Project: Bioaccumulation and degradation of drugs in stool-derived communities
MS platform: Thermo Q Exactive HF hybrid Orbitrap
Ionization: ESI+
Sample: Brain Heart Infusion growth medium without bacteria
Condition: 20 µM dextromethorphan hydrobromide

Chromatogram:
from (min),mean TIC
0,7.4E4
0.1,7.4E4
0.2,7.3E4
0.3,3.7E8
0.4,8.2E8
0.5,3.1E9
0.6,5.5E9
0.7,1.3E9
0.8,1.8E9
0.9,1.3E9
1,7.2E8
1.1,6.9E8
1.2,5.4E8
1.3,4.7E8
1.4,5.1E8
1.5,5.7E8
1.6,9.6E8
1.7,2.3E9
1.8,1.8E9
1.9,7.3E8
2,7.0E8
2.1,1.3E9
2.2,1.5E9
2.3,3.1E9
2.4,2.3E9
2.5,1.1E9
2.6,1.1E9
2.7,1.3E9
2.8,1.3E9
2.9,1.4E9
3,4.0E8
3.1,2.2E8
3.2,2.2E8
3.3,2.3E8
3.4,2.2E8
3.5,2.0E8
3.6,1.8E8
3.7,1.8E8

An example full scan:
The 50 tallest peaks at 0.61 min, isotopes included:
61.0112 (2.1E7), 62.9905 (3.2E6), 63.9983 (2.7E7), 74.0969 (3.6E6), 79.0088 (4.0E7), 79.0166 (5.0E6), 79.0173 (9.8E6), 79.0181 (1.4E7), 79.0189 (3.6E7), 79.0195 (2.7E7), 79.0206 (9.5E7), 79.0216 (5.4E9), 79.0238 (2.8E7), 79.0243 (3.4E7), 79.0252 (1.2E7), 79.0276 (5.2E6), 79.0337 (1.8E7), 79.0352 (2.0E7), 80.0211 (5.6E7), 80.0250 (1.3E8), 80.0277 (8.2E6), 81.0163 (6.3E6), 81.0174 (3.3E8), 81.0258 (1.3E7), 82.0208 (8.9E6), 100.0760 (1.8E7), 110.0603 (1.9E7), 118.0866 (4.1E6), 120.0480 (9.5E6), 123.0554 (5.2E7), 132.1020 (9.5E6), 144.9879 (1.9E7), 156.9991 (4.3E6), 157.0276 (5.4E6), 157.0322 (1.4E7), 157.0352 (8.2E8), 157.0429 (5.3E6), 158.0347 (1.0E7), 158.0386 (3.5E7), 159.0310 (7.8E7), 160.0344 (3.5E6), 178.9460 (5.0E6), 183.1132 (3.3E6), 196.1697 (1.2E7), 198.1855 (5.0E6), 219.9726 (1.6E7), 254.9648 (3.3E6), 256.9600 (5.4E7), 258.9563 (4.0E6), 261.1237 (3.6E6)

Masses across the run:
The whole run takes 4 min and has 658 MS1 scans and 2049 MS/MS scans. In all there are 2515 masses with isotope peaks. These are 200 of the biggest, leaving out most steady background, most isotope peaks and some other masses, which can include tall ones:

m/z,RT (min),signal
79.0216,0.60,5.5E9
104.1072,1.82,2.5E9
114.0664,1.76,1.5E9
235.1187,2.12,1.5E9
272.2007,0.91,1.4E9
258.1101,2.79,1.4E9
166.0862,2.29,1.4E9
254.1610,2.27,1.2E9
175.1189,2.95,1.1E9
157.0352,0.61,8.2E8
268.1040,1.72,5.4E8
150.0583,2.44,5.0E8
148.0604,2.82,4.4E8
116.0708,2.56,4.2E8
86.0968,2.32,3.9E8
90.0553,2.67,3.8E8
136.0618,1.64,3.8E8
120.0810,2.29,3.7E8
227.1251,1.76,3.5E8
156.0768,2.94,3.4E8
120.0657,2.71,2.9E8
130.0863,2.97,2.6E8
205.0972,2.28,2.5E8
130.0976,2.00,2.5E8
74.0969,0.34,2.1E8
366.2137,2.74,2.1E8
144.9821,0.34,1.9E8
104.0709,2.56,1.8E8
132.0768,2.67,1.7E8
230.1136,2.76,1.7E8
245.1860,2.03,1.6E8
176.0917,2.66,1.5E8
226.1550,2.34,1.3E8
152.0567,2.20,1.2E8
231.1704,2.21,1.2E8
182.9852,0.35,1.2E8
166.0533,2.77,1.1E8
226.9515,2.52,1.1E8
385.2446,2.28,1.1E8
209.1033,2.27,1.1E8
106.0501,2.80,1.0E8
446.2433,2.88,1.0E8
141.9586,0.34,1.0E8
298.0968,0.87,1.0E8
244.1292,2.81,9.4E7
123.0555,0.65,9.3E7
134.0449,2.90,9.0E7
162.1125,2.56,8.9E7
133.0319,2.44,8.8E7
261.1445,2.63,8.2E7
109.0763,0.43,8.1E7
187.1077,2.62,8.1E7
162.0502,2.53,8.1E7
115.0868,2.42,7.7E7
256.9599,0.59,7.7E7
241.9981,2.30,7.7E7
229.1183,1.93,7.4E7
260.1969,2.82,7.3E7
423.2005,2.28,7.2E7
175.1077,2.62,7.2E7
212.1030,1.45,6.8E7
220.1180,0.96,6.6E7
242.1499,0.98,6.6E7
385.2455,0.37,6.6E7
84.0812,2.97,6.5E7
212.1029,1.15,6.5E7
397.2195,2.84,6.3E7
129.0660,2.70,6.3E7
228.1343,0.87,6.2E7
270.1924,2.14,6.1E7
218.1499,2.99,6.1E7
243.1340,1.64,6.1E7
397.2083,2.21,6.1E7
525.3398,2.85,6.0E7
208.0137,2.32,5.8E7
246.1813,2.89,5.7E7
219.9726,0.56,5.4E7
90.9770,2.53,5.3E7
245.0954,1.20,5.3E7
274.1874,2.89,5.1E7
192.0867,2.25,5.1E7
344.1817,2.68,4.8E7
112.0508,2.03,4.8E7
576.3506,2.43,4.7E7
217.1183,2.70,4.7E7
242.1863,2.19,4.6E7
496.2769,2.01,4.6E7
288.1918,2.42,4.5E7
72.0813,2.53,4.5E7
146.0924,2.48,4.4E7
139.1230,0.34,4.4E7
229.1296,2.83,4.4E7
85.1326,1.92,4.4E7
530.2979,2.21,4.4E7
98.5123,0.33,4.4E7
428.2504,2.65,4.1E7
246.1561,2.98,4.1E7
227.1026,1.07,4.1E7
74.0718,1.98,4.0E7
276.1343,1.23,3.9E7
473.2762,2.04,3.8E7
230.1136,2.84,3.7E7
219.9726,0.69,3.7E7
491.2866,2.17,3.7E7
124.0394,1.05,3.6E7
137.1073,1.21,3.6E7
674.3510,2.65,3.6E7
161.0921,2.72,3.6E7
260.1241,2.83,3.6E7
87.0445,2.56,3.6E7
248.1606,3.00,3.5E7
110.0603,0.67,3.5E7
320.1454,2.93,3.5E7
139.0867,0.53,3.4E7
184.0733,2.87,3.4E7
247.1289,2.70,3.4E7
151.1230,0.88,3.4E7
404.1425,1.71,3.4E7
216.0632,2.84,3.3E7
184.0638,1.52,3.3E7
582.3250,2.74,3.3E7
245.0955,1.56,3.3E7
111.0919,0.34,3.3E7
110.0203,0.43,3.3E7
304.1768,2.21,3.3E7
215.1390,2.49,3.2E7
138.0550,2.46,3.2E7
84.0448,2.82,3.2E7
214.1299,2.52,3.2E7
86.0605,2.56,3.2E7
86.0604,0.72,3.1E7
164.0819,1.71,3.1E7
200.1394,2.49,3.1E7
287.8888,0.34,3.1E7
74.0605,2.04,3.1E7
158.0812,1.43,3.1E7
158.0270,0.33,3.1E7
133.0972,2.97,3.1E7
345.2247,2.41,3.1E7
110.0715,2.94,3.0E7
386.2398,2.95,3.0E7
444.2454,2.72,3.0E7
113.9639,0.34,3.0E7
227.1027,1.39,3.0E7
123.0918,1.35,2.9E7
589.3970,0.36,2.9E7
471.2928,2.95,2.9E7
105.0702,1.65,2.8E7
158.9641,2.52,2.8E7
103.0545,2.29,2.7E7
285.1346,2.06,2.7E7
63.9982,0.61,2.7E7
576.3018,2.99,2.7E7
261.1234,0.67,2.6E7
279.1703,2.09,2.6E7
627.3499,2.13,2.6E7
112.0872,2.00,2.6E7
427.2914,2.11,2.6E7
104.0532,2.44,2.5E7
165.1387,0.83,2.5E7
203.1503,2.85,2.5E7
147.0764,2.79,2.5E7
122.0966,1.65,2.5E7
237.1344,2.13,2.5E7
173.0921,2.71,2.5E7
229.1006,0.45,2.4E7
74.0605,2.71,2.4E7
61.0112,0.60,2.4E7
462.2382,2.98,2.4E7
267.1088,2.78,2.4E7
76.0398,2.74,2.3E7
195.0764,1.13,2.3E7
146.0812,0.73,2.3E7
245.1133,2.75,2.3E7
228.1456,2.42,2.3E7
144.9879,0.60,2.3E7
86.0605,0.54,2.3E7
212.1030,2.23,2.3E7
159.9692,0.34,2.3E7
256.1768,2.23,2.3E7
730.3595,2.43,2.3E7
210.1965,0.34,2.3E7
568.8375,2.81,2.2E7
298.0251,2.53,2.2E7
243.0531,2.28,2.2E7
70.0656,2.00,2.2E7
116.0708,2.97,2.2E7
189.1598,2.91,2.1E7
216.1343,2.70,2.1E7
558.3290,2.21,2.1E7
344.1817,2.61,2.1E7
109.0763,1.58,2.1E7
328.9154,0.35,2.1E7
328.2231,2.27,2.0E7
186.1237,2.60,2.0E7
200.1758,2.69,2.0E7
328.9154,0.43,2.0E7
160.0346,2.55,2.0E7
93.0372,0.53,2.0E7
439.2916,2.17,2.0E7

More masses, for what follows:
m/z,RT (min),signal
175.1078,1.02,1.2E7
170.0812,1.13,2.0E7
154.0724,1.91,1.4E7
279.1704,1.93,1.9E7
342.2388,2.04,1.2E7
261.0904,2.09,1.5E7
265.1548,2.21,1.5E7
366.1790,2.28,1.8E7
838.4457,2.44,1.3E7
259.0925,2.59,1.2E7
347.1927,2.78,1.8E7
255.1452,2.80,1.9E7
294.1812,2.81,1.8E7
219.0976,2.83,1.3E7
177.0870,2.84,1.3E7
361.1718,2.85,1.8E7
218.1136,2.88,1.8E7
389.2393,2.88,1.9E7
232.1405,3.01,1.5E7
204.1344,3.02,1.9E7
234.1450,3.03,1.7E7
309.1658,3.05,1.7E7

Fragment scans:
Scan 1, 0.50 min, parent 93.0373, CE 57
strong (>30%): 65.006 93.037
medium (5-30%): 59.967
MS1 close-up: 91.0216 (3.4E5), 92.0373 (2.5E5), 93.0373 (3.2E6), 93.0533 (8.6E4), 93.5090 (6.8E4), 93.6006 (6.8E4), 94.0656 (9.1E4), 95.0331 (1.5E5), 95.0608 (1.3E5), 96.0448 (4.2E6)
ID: Tentatively 1-methylsulfinylethane, CCS(C)=O (C3H8OS, [M+H]+).
Annotated peaks:
- 93.037 = precursor
- 65.006 = CH5OS+ loss of C2H4
Candidates for C3H8OS [M+H]+, with the chance of each:
- 1-methylsulfinylethane, CCS(C)=O, p=0.51
- something else, p=0.49

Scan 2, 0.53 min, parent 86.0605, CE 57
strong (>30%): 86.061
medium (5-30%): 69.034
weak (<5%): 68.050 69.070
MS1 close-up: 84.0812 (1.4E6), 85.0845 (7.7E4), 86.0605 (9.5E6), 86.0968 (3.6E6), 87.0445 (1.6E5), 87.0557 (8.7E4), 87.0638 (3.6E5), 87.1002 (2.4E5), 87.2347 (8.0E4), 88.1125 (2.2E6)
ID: Tentatively 2-Pyrrolidinone, OC1=NCCC1 or a related isomer (C4H7NO, [M+H]+).
Annotated peaks:
- 86.061 = precursor
- 69.034 = C4H5O+ loss of NH3
- 68.050 = C4H6N+ loss of H2O
Candidates, with the chance of each:
- 2-Pyrrolidinone, OC1=NCCC1 as [M+H]+, p=0.44
- gamma-Aminobutyric acid, NCCCC(=O)O as [M+H-H2O]+, p=0.05
- something else, p=0.51

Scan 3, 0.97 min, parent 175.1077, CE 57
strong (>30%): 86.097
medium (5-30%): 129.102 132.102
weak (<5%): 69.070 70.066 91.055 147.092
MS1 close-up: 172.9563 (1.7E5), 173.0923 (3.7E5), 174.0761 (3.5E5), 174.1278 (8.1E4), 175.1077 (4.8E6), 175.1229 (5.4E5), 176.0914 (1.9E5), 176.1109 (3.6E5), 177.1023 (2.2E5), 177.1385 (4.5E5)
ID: Tentatively 2-(carbamoylamino)-3-methylpentanoic acid, CCC(C)C(NC(N)=O)C(=O)O or a related isomer (C7H14N2O3, [M+H]+). Class: Carboxylic acids and derivatives.
Annotated peaks:
- 132.102 = C6H14NO2+ loss of HNCO
- 129.102 = C6H13N2O+ loss of CH2O2
- 86.097 = C5H12N+ loss of C2H3NO3
- 69.070 = C5H9+ loss of C2H6N2O3
Candidates for C7H14N2O3 [M+H]+, with the chance of each:
- 2-(carbamoylamino)-3-methylpentanoic acid, CCC(C)C(NC(N)=O)C(=O)O, p=0.40
- CC(C)CC(NC(N)=O)C(=O)O, p=0.04
- something else, p=0.56

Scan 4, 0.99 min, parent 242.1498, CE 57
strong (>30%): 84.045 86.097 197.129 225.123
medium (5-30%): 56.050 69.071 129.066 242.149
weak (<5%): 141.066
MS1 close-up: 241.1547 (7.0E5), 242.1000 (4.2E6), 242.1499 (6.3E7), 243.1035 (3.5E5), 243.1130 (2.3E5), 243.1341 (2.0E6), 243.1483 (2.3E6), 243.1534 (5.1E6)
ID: Tentatively CC(C)CC1NC(=O)C(CCC(N)=O)NC1=O or a related isomer (C11H19N3O3, [M+H]+). Class: Carboxylic acids and derivatives.
Annotated peaks:
- 242.149 = precursor
- 225.123 = C11H17N2O3+ loss of NH3
- 197.129 = C10H17N2O2+ loss of CH3NO
- 129.066 = C5H9N2O2+ loss of C6H11NO
- 86.097 = C5H12N+ loss of C6H8N2O3
- 84.045 = C4H6NO+ loss of C7H14N2O2
- 69.071 = C5H9+ loss of C6H11N3O3
- 56.050 = C3H6N+ loss of C8H14N2O3

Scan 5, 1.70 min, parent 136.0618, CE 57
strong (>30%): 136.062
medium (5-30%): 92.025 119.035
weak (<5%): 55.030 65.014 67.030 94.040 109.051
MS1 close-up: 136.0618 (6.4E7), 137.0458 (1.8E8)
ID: Neutral formula C5H5N5 ([M+H]+); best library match Adenine, SMILES Nc1nc[nH]c2ncnc1-2.
Annotated peaks:
- 136.062 = precursor
- 119.035 = C5H3N4+ loss of NH3
- 109.051 = C4H5N4+ loss of HCN
- 94.040 = C4H4N3+ loss of CH2N2
- 92.025 = C4H2N3+ loss of CH4N2
- 67.030 = C3H3N2+ loss of C2H3N3
- 65.014 = C3HN2+ loss of C2H5N3
- 55.030 = C2H3N2+ loss of C3H3N3

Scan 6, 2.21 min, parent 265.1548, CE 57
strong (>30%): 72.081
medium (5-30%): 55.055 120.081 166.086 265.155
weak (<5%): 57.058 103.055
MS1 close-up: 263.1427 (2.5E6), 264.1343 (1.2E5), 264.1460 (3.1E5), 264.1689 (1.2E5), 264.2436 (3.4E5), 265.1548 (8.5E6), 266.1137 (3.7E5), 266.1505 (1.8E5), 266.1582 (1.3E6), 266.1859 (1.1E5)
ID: Putatively Valylphenylalanine (C14H20N2O3, [M+H]+): CC(C)C(N)C(=O)NC(Cc1ccccc1)C(=O)O.
Annotated peaks:
- 265.155 = precursor
- 166.086 = C9H12NO2+ loss of C5H9NO
- 120.081 = C8H10N+ phenylalanine immonium
- 103.055 = C8H7+ loss of C6H14N2O3
- 72.081 = C4H10N+ valine immonium
- 55.055 = C4H7+

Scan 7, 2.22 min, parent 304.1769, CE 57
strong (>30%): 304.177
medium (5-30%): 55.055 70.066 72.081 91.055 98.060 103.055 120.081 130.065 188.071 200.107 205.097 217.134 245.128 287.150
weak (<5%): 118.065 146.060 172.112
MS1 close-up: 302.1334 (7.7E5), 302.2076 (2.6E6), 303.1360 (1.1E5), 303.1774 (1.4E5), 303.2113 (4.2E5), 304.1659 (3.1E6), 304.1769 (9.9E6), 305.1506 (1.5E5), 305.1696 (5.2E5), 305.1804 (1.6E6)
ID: [M+H]+ of C15H21N5O2; probably N=C(N)NCCCC1NC(=O)C(Cc2ccccc2)NC1=O or a near isomer.
Annotated peaks:
- 304.177 = precursor
- 287.150 = C15H19N4O2+ loss of NH3
- 245.128 = C14H17N2O2+ loss of CH5N3
- 217.134 = C13H17N2O+ loss of C2H5N3O
- 205.097 = C11H13N2O2+ loss of C4H9N3
- 200.107 = C13H14NO+ loss of C2H8N4O
- 188.071 = C11H10NO2+ loss of C4H12N4
- 172.112 = C12H14N+ loss of C3H8N4O2
- 146.060 = C9H8NO+ loss of C6H14N4O
- 130.065 = C9H8N+ loss of C6H14N4O2
- 120.081 = C8H10N+ loss of C7H12N4O2
- 118.065 = C8H8N+ loss of C7H14N4O2
- 103.055 = C8H7+
- 98.060 = C5H8NO+
- 91.055 = C7H7+
- 72.081 = C4H10N+
- 70.066 = C4H8N+
- 55.055 = C4H7+

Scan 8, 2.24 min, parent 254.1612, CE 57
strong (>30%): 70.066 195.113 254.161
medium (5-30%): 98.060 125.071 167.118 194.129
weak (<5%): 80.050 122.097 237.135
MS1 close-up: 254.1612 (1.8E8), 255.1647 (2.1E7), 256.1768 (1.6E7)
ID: Tentatively Verpacamide A, NC(N)=NCCCC1NC(=O)C2CCCN2C1=O or a related isomer (C11H19N5O2, [M+H]+). Class: Carboxylic acids and derivatives.
Annotated peaks:
- 254.161 = precursor
- 237.135 = C11H17N4O2+ loss of NH3
- 195.113 = C10H15N2O2+ loss of CH5N3
- 194.129 = C10H16N3O+ loss of CH4N2O
- 167.118 = C9H15N2O+ loss of C2H5N3O
- 125.071 = C6H9N2O+ loss of C5H11N3O
- 122.097 = C8H12N+ loss of C3H8N4O2
- 98.060 = C5H8NO+ loss of C6H12N4O
- 70.066 = C4H8N+ loss of C7H12N4O2

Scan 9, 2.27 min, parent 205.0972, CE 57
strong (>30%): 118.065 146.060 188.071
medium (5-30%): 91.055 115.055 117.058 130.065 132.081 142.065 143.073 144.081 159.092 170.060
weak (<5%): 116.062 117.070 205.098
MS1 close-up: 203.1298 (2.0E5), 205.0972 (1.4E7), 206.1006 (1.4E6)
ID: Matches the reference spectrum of Tryptophan. Formula C11H12N2O2, ion [M+H]+, structure NC(Cc1c[nH]c2ccccc12)C(=O)O. Compound class: Organoheterocyclic compounds > Indoles and derivatives.
Annotated peaks:
- 205.098 = precursor
- 188.071 = C11H10NO2+ loss of NH3
- 170.060 = C11H8NO+ loss of H2O + NH3
- 159.092 = C10H11N2+ tryptophan immonium
- 146.060 = C9H8NO+ loss of C2H5NO
- 144.081 = C10H10N+ loss of CH3NO2
- 143.073 = C10H9N+•
- 142.065 = C10H8N+ loss of CH5NO2
- 132.081 = C9H10N+ loss of C2H3NO2
- 130.065 = C9H8N+ indolylmethyl (quinolinium)
- 118.065 = C8H8N+ loss of C3H5NO2
- 117.070 = C9H9+ loss of C2H4N2O2
- 117.058 = C8H7N+•
- 115.055 = C9H7+ loss of C2H6N2O2
- 91.055 = C7H7+ loss of C4H6N2O2

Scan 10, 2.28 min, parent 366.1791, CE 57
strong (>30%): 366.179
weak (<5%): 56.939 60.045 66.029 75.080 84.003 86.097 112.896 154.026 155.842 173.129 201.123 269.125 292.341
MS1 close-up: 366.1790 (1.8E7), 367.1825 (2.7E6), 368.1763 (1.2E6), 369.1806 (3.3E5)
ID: Tentatively Leu-Val-Pro, CC(C)CC(N)C(=O)NC(C(=O)N1CCCC1C(=O)O)C(C)C or a related isomer (C16H29N3O4, [M+K]+). Class: Carboxylic acids and derivatives. This ion alone may not settle the call.
Annotated peaks:
- 366.179 = precursor
- 201.123 = C9H17N2O3+ loss of C7H12KNO
- 173.129 = C8H17N2O2+ loss of C8H12KNO2
- 86.097 = C5H12N+
- 75.080 = C4H11O+
- 60.045 = C2H6NO+

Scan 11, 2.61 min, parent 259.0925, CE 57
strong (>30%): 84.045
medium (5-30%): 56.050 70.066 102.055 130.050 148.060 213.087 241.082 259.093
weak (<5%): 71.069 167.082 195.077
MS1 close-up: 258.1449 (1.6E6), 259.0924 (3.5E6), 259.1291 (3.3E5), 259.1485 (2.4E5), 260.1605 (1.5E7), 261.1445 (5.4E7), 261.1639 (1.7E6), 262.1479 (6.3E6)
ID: Tentatively Glu-glu, NC(CCC(=O)O)C(=O)NC(CCC(=O)O)C(=O)O or a related isomer (C10H16N2O7, [M+H-H2O]+). Class: Carboxylic acids and derivatives.
Annotated peaks:
- 259.093 = precursor
- 241.082 = C10H13N2O5+ loss of H2O
- 213.087 = C9H13N2O4+ loss of CH2O2
- 195.077 = C9H11N2O3+ loss of CH2O2 + H2O
- 148.060 = C5H10NO4+ loss of C5H5NO2
- 130.050 = C5H8NO3+ loss of C5H7NO3
- 102.055 = C4H8NO2+ loss of C6H7NO4
- 84.045 = C4H6NO+ loss of C6H9NO5
- 70.066 = C4H8N+ loss of C6H7NO6
- 56.050 = C3H6N+

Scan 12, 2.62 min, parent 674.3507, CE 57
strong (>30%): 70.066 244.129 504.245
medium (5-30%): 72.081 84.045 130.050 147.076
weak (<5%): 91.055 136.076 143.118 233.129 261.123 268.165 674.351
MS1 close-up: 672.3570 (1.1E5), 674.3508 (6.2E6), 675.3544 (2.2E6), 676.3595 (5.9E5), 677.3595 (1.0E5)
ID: Tentatively CC(N)C(=O)NC(C(=O)N1CCCC1C(=O)NC(Cc1ccc(O)cc1)C(=O)N1CCCC1C(=O)NC(CCC(N)=O)C(=O)O)C(C)C or a related isomer (C32H47N7O9, [M+H]+). Class: Carboxylic acids and derivatives.
Annotated peaks:
- 674.351 = precursor
- 504.245 = C24H34N5O7+ loss of C8H14N2O2
- 244.129 = C10H18N3O4+
- 233.129 = C13H17N2O2+
- 147.076 = C5H11N2O3+
- 130.050 = C5H8NO3+
- 84.045 = C4H6NO+
- 72.081 = C4H10N+
- 70.066 = C4H8N+

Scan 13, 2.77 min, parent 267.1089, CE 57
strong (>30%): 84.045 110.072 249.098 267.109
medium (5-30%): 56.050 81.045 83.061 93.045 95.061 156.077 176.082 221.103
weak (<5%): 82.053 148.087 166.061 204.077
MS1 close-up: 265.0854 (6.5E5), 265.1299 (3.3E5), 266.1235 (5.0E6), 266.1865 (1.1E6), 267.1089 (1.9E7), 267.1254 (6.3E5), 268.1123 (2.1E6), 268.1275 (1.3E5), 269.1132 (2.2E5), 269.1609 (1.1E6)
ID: Tentatively O=C1CCC(C(=O)NC(Cc2cnc[nH]2)C(=O)O)N1 or a related isomer (C11H14N4O4, [M+H]+).
Annotated peaks:
- 267.109 = precursor
- 221.103 = C10H13N4O2+ loss of CH2O2
- 176.082 = C9H10N3O+ loss of C2H5NO3
- 156.077 = C6H10N3O2+ loss of C5H5NO2
- 110.072 = C5H8N3+ loss of C6H7NO4
- 95.061 = C5H7N2+ loss of C6H8N2O4
- 93.045 = C5H5N2+ loss of C6H10N2O4
- 84.045 = C4H6NO+ loss of C7H9N3O3
- 83.061 = C4H7N2+ loss of C7H8N2O4
- 81.045 = C4H5N2+ loss of C7H10N2O4
- 56.050 = C3H6N+

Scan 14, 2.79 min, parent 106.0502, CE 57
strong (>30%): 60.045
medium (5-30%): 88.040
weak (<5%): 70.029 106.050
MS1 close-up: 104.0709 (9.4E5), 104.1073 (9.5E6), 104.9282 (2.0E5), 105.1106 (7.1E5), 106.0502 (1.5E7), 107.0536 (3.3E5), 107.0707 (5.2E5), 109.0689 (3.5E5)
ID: C3H7NO3, seen as [M+H]+; assigned to SERINE, NC(CO)C(=O)O. Class: Carboxylic acids and derivatives.
Annotated peaks:
- 106.050 = precursor
- 88.040 = C3H6NO2+ loss of H2O
- 60.045 = C2H6NO+ loss of CH2O2
Candidates for C3H7NO3 [M+H]+, with the chance of each:
- SERINE, NC(CO)C(=O)O, p=0.92
- something else, p=0.08

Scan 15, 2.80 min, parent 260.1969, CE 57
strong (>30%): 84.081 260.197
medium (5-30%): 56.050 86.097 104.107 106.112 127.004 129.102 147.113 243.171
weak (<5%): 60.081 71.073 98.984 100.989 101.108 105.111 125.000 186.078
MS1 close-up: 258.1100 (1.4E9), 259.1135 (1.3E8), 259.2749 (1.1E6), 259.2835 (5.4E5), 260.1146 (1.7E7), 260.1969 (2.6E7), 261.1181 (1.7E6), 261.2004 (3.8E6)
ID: [M+H]+ of C12H25N3O3. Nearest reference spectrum H-Lys-Leu-OH, CC(C)CC(NC(=O)C(N)CCCCN)C(=O)O; the fit is partial, so an isomer is as likely.
Annotated peaks:
- 260.197 = precursor
- 243.171 = C12H23N2O3+ loss of NH3
- 147.113 = C6H15N2O2+ loss of C6H11NO
- 129.102 = C6H13N2O+ loss of C6H13NO2
- 101.108 = C5H13N2+ loss of C7H13NO3
- 86.097 = C5H12N+ loss of C7H14N2O3
- 84.081 = C5H10N+ loss of C7H16N2O3
- 56.050 = C3H6N+

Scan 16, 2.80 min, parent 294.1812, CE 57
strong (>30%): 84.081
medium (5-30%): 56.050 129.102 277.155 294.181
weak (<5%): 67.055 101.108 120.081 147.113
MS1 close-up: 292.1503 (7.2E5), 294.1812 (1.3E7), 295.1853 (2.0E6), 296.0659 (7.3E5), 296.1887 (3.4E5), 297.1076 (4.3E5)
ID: Tentatively Lysylphenylalanine, NCCCCC(N)C(=O)NC(Cc1ccccc1)C(=O)O or a related isomer (C15H23N3O3, [M+H]+).
Annotated peaks:
- 294.181 = precursor
- 277.155 = C15H21N2O3+ loss of NH3
- 129.102 = C6H13N2O+ loss of C9H11NO2
- 84.081 = C5H10N+
- 56.050 = C3H6N+

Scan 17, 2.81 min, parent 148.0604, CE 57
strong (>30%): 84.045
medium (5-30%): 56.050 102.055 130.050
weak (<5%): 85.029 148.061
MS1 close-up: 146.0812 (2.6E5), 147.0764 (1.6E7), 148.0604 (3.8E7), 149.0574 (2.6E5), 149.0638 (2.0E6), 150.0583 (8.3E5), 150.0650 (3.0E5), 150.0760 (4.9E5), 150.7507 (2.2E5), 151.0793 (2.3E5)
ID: glutamic acid, C5H9NO4, [M+H]+, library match (level 2). SMILES NC(CCC(=O)O)C(=O)O. Compound class: Carboxylic acids and derivatives.
Annotated peaks:
- 148.061 = precursor
- 130.050 = C5H8NO3+ loss of H2O
- 102.055 = C4H8NO2+ loss of CH2O2
- 85.029 = C4H5O2+ loss of CH5NO2
- 84.045 = C4H6NO+ loss of CH2O2 + H2O
- 56.050 = C3H6N+ loss of C2H4O4

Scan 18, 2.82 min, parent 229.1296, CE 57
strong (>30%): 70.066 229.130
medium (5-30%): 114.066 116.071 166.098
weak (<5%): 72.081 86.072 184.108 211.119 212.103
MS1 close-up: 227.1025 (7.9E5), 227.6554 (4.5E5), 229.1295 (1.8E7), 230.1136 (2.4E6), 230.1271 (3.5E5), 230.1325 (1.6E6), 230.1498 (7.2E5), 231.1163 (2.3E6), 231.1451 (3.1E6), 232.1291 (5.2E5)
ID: Tentative: N(delta)-(5-Methyl-4-oxo-2-imidazolin-2-yl)ornithine (C9H16N4O3, [M+H]+), O=C(O)C(N)CCCNC1=NC(C)C(=O)N1, or a close isomer. Ambiguous: Cc1[nH]c(NCCCC(N)C(=O)O)nc1O fits too. Class: Organic acids and derivatives / Carboxylic acids and derivatives.
Annotated peaks:
- 229.130 = precursor
- 212.103 = C9H14N3O3+ loss of NH3
- 211.119 = C9H15N4O2+ loss of H2O
- 184.108 = C8H14N3O2+ loss of CH3NO
- 166.098 = C8H12N3O+ loss of CH5NO2
- 116.071 = C5H10NO2+ loss of C4H7N3O
- 114.066 = C4H8N3O+ loss of C5H9NO2
- 86.072 = C3H8N3+ loss of C6H9NO3
- 70.066 = C4H8N+ loss of C5H9N3O3

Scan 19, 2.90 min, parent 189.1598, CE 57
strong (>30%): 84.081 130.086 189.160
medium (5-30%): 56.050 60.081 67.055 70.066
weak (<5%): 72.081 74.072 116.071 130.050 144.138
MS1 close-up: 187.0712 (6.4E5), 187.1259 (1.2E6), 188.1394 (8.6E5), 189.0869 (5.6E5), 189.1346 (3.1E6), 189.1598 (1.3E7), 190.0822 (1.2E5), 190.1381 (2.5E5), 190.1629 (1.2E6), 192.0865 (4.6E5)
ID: Neutral formula C9H20N2O2 ([M+H]+); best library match Nepsilon,nepsilon,nepsilon-trimethyllysine, SMILES C[N+](C)(C)CCCCC(N)C(=O)[O-]. Compound class: Organic acids and derivatives / Carboxylic acids and derivatives.
Annotated peaks:
- 189.160 = precursor
- 144.138 = C8H18NO+ loss of CH3NO
- 130.086 = C6H12NO2+ loss of C3H9N
- 84.081 = C5H10N+ loss of C4H11NO2
- 67.055 = C5H7+
- 60.081 = C3H10N+ protonated trimethylamine
- 56.050 = C3H6N+ loss of C6H15NO2

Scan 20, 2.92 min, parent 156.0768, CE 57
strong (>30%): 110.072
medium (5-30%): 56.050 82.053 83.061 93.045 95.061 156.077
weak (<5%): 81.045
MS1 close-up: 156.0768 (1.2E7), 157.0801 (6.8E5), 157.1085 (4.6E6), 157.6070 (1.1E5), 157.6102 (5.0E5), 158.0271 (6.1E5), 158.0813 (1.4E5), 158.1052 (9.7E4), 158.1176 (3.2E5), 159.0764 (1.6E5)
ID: Level 2: histidine | C6H9N3O2 | [M+H]+ | C(c1cnc[nH]1)C(N)C(=O)O.
Annotated peaks:
- 156.077 = precursor
- 110.072 = C5H8N3+ histidine immonium
- 95.061 = C5H7N2+ loss of CH3NO2
- 93.045 = C5H5N2+ loss of CH5NO2
- 83.061 = C4H7N2+ loss of C2H3NO2
- 81.045 = C4H5N2+ loss of C2H5NO2
- 56.050 = C3H6N+ loss of C3H4N2O2

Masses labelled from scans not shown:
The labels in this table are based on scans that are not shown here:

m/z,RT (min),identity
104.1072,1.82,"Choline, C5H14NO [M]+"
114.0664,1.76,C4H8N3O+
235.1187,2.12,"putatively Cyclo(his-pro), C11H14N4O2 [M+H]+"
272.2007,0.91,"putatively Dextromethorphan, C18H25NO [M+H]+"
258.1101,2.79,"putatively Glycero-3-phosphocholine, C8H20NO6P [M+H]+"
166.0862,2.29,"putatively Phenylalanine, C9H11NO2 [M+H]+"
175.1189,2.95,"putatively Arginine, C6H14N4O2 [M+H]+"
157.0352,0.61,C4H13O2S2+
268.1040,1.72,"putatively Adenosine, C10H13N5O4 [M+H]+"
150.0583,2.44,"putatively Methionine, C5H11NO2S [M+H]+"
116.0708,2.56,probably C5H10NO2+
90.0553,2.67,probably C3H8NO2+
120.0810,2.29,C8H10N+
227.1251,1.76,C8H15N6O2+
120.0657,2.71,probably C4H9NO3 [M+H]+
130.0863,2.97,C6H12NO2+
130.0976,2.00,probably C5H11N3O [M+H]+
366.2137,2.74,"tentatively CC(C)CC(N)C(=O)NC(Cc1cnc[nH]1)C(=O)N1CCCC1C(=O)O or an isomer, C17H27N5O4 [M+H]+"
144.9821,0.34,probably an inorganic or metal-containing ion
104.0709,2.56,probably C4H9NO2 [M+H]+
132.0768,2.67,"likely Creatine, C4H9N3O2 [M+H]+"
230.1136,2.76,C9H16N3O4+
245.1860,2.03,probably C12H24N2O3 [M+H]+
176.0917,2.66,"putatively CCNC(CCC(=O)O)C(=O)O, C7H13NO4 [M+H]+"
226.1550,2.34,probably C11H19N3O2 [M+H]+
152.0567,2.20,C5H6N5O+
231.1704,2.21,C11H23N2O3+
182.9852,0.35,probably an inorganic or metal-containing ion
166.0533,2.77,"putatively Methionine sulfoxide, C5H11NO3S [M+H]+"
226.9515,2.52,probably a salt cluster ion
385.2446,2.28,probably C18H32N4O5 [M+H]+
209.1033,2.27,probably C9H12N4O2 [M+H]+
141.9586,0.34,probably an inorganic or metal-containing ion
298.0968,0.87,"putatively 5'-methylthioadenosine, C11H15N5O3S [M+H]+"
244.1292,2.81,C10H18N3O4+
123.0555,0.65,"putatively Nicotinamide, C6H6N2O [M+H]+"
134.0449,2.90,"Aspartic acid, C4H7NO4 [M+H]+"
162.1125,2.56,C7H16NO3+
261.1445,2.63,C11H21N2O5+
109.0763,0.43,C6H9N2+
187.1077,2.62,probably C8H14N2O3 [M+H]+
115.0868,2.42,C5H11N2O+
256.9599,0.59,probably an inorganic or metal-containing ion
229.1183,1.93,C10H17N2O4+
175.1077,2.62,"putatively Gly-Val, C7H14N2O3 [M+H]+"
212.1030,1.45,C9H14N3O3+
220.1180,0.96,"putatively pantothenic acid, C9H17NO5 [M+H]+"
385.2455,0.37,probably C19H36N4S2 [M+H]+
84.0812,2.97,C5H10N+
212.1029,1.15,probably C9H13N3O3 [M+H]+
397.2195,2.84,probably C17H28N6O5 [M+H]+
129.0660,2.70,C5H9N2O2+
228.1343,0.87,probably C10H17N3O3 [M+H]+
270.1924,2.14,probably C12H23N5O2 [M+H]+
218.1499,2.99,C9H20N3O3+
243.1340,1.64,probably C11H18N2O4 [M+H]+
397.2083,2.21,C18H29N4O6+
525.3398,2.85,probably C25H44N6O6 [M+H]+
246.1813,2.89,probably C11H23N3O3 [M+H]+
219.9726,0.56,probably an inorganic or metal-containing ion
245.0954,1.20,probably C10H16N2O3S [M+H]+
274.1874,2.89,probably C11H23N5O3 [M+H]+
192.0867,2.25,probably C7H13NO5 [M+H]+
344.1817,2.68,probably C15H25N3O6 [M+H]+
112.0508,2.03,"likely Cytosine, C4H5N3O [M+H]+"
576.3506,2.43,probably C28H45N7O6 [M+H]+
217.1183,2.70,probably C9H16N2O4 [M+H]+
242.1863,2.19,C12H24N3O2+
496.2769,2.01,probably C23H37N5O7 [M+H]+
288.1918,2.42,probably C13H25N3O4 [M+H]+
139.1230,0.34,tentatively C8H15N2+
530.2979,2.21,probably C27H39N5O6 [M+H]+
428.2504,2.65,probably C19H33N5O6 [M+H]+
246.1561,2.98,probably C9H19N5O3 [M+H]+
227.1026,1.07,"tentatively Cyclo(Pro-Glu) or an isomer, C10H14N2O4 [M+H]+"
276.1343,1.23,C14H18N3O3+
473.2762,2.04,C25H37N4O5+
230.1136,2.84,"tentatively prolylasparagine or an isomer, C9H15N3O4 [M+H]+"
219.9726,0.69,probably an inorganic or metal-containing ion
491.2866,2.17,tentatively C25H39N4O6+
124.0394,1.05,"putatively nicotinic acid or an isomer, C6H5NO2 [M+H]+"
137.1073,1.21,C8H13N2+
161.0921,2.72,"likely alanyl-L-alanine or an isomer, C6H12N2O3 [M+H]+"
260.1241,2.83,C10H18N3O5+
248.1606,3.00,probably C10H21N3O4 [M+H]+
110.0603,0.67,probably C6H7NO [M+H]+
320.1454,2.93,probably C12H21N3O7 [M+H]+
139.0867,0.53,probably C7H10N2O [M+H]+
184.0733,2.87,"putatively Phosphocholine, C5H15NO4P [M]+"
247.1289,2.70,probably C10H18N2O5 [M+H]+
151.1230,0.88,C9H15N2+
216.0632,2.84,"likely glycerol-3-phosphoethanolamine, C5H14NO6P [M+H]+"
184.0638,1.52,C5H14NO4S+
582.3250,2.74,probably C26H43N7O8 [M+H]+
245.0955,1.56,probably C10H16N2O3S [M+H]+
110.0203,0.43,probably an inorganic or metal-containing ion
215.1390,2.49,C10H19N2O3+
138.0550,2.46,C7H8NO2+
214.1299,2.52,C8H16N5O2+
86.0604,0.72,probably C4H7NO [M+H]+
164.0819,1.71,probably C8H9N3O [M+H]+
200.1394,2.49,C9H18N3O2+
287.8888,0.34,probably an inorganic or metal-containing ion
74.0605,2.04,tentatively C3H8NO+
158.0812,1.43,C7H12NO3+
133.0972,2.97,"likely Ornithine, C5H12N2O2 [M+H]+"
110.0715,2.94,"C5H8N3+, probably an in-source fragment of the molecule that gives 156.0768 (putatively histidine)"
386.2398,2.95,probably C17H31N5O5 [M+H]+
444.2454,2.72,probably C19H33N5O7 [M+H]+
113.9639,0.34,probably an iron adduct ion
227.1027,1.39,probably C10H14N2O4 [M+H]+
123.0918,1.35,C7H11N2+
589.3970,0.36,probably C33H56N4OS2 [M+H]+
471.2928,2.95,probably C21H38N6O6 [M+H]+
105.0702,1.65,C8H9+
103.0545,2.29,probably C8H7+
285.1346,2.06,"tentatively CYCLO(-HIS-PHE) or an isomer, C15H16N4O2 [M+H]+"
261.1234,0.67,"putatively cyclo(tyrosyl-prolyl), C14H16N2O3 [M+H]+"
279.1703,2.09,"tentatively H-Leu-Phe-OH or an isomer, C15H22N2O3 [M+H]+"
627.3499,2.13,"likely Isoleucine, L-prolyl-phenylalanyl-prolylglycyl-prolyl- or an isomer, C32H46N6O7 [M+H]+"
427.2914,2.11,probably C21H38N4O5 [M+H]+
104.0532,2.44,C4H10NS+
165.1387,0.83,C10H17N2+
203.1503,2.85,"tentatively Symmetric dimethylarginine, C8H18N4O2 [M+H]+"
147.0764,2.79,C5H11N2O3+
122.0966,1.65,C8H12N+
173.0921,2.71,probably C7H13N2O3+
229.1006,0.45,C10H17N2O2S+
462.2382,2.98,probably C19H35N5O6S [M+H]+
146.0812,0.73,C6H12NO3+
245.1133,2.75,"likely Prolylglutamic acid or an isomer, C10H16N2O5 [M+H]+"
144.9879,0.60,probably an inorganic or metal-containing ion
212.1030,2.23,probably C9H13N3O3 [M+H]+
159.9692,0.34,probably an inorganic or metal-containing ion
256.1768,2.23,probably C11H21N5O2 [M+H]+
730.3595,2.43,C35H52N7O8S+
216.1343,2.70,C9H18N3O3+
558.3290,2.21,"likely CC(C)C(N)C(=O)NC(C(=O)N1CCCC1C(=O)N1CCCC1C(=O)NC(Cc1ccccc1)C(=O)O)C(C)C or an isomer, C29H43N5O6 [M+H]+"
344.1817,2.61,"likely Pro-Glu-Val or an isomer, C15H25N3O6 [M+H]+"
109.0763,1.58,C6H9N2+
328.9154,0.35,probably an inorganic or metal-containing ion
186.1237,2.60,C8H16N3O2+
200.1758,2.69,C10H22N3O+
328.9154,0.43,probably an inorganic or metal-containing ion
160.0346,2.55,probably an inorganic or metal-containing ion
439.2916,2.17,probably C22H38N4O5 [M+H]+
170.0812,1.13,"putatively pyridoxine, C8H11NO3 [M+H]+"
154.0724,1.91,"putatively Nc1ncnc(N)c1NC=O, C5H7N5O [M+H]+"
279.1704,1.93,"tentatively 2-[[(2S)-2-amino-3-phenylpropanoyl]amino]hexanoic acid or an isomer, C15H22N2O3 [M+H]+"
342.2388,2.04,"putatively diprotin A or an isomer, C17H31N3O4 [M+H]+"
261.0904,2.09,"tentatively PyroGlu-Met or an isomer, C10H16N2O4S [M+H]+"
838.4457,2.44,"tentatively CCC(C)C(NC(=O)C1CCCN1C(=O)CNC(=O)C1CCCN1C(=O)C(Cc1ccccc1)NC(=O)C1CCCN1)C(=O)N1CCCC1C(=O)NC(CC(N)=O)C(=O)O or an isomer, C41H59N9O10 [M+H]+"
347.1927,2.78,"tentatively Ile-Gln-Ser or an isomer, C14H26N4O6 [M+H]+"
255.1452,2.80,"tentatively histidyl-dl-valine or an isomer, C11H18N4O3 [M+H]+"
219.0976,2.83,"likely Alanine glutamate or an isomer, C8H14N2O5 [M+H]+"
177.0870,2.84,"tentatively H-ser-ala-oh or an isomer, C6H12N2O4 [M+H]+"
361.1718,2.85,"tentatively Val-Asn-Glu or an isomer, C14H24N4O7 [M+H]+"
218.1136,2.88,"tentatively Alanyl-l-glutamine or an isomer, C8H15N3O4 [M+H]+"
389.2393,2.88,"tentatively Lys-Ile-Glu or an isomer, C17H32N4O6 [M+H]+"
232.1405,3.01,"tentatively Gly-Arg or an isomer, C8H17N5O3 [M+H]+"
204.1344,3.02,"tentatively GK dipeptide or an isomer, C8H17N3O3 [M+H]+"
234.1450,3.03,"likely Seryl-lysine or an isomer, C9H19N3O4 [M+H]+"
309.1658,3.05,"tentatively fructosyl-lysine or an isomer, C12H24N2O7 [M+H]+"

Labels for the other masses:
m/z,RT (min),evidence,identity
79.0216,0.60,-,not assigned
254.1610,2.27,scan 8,"tentatively Verpacamide A or an isomer, C11H19N5O2 [M+H]+"
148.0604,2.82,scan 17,"putatively glutamic acid, C5H9NO4 [M+H]+"
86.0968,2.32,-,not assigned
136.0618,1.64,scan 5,"putatively Adenine, C5H5N5 [M+H]+"
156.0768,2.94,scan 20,"putatively histidine, C6H9N3O2 [M+H]+"
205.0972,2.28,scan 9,"putatively Tryptophan, C11H12N2O2 [M+H]+"
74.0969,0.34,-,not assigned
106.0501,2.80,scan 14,"SERINE, C3H7NO3 [M+H]+"
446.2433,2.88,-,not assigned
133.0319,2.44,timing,probably [M+H-NH3]+ of the molecule that gives 150.0583 (putatively Methionine)
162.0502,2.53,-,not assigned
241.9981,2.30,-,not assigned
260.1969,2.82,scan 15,"tentatively H-Lys-Leu-OH or an isomer, C12H25N3O3 [M+H]+"
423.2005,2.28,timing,probably [M+K]+ of the molecule that gives 385.2446 (C18H32N4O5)
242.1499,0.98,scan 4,"tentatively CC(C)CC1NC(=O)C(CCC(N)=O)NC1=O or an isomer, C11H19N3O3 [M+H]+"
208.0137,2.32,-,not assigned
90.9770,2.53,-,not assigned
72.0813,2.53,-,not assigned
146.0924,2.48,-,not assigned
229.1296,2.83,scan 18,"tentatively N(delta)-(5-Methyl-4-oxo-2-imidazolin-2-yl)ornithine or an isomer, C9H16N4O3 [M+H]+"
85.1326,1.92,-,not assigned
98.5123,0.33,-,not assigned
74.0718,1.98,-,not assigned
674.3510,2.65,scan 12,"tentatively CC(N)C(=O)NC(C(=O)N1CCCC1C(=O)NC(Cc1ccc(O)cc1)C(=O)N1CCCC1C(=O)NC(CCC(N)=O)C(=O)O)C(C)C or an isomer, C32H47N7O9 [M+H]+"
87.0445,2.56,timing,probably [M+H-NH3]+ of the molecule that gives 104.0709 (C4H9NO2)
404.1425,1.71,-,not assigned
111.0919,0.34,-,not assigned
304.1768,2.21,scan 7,"likely N=C(N)NCCCC1NC(=O)C(Cc2ccccc2)NC1=O or an isomer, C15H21N5O2 [M+H]+"
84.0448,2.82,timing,probably an in-source fragment of the molecule that gives 148.0604 (putatively glutamic acid)
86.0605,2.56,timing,probably [M+H-H2O]+ of the molecule that gives 104.0709 (C4H9NO2)
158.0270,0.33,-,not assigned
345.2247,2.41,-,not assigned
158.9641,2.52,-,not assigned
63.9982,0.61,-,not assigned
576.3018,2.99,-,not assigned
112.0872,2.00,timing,probably [M+H-H2O]+ of the molecule that gives 130.0976 (C5H11N3O)
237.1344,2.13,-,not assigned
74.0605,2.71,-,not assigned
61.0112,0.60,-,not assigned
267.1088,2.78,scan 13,"tentatively O=C1CCC(C(=O)NC(Cc2cnc[nH]2)C(=O)O)N1 or an isomer, C11H14N4O4 [M+H]+"
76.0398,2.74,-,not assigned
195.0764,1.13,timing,probably [M+H-NH3]+ of the molecule that gives 212.1029 (C9H13N3O3)
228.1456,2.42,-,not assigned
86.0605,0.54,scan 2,"tentatively 2-Pyrrolidinone or an isomer, C4H7NO [M+H]+"
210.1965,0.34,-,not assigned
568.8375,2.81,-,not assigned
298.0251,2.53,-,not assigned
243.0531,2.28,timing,probably [M+K]+ of the molecule that gives 205.0972 (putatively Tryptophan)
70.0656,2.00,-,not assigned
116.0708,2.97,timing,probably [M+H-NH3]+ of the molecule that gives 133.0972 (likely Ornithine)
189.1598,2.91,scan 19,"putatively Nepsilon,nepsilon,nepsilon-trimethyllysine, C9H20N2O2 [M+H]+"
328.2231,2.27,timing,probably [M+H]+ of the molecule that gives 366.1790 (tentatively Leu-Val-Pro or an isomer)
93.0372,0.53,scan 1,"tentatively 1-methylsulfinylethane, C3H8OS [M+H]+"
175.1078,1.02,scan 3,"tentatively 2-(carbamoylamino)-3-methylpentanoic acid or an isomer, C7H14N2O3 [M+H]+"
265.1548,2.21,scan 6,"putatively Valylphenylalanine, C14H20N2O3 [M+H]+"
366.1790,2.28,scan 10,"tentatively Leu-Val-Pro or an isomer, C16H29N3O4 [M+K]+"
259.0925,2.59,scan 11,"tentatively Glu-glu or an isomer, C10H16N2O7 [M+H-H2O]+"
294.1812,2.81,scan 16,"tentatively Lysylphenylalanine or an isomer, C15H23N3O3 [M+H]+"

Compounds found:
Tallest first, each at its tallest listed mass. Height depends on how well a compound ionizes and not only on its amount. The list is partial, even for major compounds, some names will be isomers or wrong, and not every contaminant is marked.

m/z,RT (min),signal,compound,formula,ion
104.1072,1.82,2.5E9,Choline,C5H14NO,[M]+
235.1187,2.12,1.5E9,putatively Cyclo(his-pro),C11H14N4O2,[M+H]+
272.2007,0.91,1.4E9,putatively Dextromethorphan,C18H25NO,[M+H]+
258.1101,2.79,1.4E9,putatively Glycero-3-phosphocholine,C8H20NO6P,[M+H]+
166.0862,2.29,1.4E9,putatively Phenylalanine,C9H11NO2,[M+H]+
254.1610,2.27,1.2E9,tentatively Verpacamide A or an isomer,C11H19N5O2,[M+H]+
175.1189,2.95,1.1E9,putatively Arginine,C6H14N4O2,[M+H]+
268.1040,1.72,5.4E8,putatively Adenosine,C10H13N5O4,[M+H]+
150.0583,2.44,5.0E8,putatively Methionine,C5H11NO2S,[M+H]+
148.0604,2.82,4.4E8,putatively glutamic acid,C5H9NO4,[M+H]+
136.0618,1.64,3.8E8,putatively Adenine,C5H5N5,[M+H]+
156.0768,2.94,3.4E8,putatively histidine,C6H9N3O2,[M+H]+
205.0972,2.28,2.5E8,putatively Tryptophan,C11H12N2O2,[M+H]+
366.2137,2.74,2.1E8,tentatively CC(C)CC(N)C(=O)NC(Cc1cnc[nH]1)C(=O)N1CCCC1C(=O)O or an isomer,C17H27N5O4,[M+H]+
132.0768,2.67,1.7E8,likely Creatine,C4H9N3O2,[M+H]+
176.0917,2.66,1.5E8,putatively CCNC(CCC(=O)O)C(=O)O,C7H13NO4,[M+H]+
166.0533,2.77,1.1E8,putatively Methionine sulfoxide,C5H11NO3S,[M+H]+
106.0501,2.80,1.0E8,SERINE,C3H7NO3,[M+H]+
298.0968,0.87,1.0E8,putatively 5'-methylthioadenosine,C11H15N5O3S,[M+H]+
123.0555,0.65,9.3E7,putatively Nicotinamide,C6H6N2O,[M+H]+
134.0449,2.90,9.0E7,Aspartic acid,C4H7NO4,[M+H]+
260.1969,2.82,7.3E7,tentatively H-Lys-Leu-OH or an isomer,C12H25N3O3,[M+H]+
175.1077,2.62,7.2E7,putatively Gly-Val,C7H14N2O3,[M+H]+
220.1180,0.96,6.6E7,putatively pantothenic acid,C9H17NO5,[M+H]+
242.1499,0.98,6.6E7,tentatively CC(C)CC1NC(=O)C(CCC(N)=O)NC1=O or an isomer,C11H19N3O3,[M+H]+
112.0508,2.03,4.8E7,likely Cytosine,C4H5N3O,[M+H]+
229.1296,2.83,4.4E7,tentatively N(delta)-(5-Methyl-4-oxo-2-imidazolin-2-yl)ornithine or an isomer,C9H16N4O3,[M+H]+
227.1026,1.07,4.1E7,tentatively Cyclo(Pro-Glu) or an isomer,C10H14N2O4,[M+H]+
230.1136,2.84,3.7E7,tentatively prolylasparagine or an isomer,C9H15N3O4,[M+H]+
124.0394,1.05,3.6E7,putatively nicotinic acid or an isomer,C6H5NO2,[M+H]+
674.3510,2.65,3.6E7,tentatively CC(N)C(=O)NC(C(=O)N1CCCC1C(=O)NC(Cc1ccc(O)cc1)C(=O)N1CCCC1C(=O)NC(CCC(N)=O)C(=O)O)C(C)C or an isomer,C32H47N7O9,[M+H]+
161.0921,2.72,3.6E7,likely alanyl-L-alanine or an isomer,C6H12N2O3,[M+H]+
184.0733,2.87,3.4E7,putatively Phosphocholine,C5H15NO4P,[M]+
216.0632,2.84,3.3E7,likely glycerol-3-phosphoethanolamine,C5H14NO6P,[M+H]+
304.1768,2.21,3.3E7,likely N=C(N)NCCCC1NC(=O)C(Cc2ccccc2)NC1=O or an isomer,C15H21N5O2,[M+H]+
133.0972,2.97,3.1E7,likely Ornithine,C5H12N2O2,[M+H]+
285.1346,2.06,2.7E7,tentatively CYCLO(-HIS-PHE) or an isomer,C15H16N4O2,[M+H]+
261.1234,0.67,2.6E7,putatively cyclo(tyrosyl-prolyl),C14H16N2O3,[M+H]+
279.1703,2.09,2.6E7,tentatively H-Leu-Phe-OH or an isomer,C15H22N2O3,[M+H]+
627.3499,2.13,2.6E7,"likely Isoleucine, L-prolyl-phenylalanyl-prolylglycyl-prolyl- or an isomer",C32H46N6O7,[M+H]+
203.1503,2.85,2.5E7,tentatively Symmetric dimethylarginine,C8H18N4O2,[M+H]+
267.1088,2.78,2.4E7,tentatively O=C1CCC(C(=O)NC(Cc2cnc[nH]2)C(=O)O)N1 or an isomer,C11H14N4O4,[M+H]+
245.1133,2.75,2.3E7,likely Prolylglutamic acid or an isomer,C10H16N2O5,[M+H]+
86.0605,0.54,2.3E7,tentatively 2-Pyrrolidinone or an isomer,C4H7NO,[M+H]+
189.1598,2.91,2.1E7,"putatively Nepsilon,nepsilon,nepsilon-trimethyllysine",C9H20N2O2,[M+H]+
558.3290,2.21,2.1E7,likely CC(C)C(N)C(=O)NC(C(=O)N1CCCC1C(=O)N1CCCC1C(=O)NC(Cc1ccccc1)C(=O)O)C(C)C or an isomer,C29H43N5O6,[M+H]+
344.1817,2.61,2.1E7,likely Pro-Glu-Val or an isomer,C15H25N3O6,[M+H]+
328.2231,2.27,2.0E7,tentatively Leu-Val-Pro or an isomer,C16H29N3O4,probably [M+H]+
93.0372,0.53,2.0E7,tentatively 1-methylsulfinylethane,C3H8OS,[M+H]+
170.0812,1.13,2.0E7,putatively pyridoxine,C8H11NO3,[M+H]+
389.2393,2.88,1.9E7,tentatively Lys-Ile-Glu or an isomer,C17H32N4O6,[M+H]+
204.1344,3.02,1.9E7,tentatively GK dipeptide or an isomer,C8H17N3O3,[M+H]+
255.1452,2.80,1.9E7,tentatively histidyl-dl-valine or an isomer,C11H18N4O3,[M+H]+
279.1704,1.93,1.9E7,tentatively 2-[[(2S)-2-amino-3-phenylpropanoyl]amino]hexanoic acid or an isomer,C15H22N2O3,[M+H]+
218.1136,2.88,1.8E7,tentatively Alanyl-l-glutamine or an isomer,C8H15N3O4,[M+H]+
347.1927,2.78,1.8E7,tentatively Ile-Gln-Ser or an isomer,C14H26N4O6,[M+H]+
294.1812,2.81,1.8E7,tentatively Lysylphenylalanine or an isomer,C15H23N3O3,[M+H]+
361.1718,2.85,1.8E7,tentatively Val-Asn-Glu or an isomer,C14H24N4O7,[M+H]+
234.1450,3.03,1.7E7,likely Seryl-lysine or an isomer,C9H19N3O4,[M+H]+
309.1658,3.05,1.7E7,tentatively fructosyl-lysine or an isomer,C12H24N2O7,[M+H]+
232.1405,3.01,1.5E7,tentatively Gly-Arg or an isomer,C8H17N5O3,[M+H]+
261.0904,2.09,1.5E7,tentatively PyroGlu-Met or an isomer,C10H16N2O4S,[M+H]+
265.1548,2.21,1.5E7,putatively Valylphenylalanine,C14H20N2O3,[M+H]+
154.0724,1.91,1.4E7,putatively Nc1ncnc(N)c1NC=O,C5H7N5O,[M+H]+
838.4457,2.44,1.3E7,tentatively CCC(C)C(NC(=O)C1CCCN1C(=O)CNC(=O)C1CCCN1C(=O)C(Cc1ccccc1)NC(=O)C1CCCN1)C(=O)N1CCCC1C(=O)NC(CC(N)=O)C(=O)O or an isomer,C41H59N9O10,[M+H]+
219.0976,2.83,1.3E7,likely Alanine glutamate or an isomer,C8H14N2O5,[M+H]+
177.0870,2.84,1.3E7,tentatively H-ser-ala-oh or an isomer,C6H12N2O4,[M+H]+
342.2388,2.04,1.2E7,putatively diprotin A or an isomer,C17H31N3O4,[M+H]+
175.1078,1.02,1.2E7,tentatively 2-(carbamoylamino)-3-methylpentanoic acid or an isomer,C7H14N2O3,[M+H]+
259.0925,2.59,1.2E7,tentatively Glu-glu or an isomer,C10H16N2O7,[M+H-H2O]+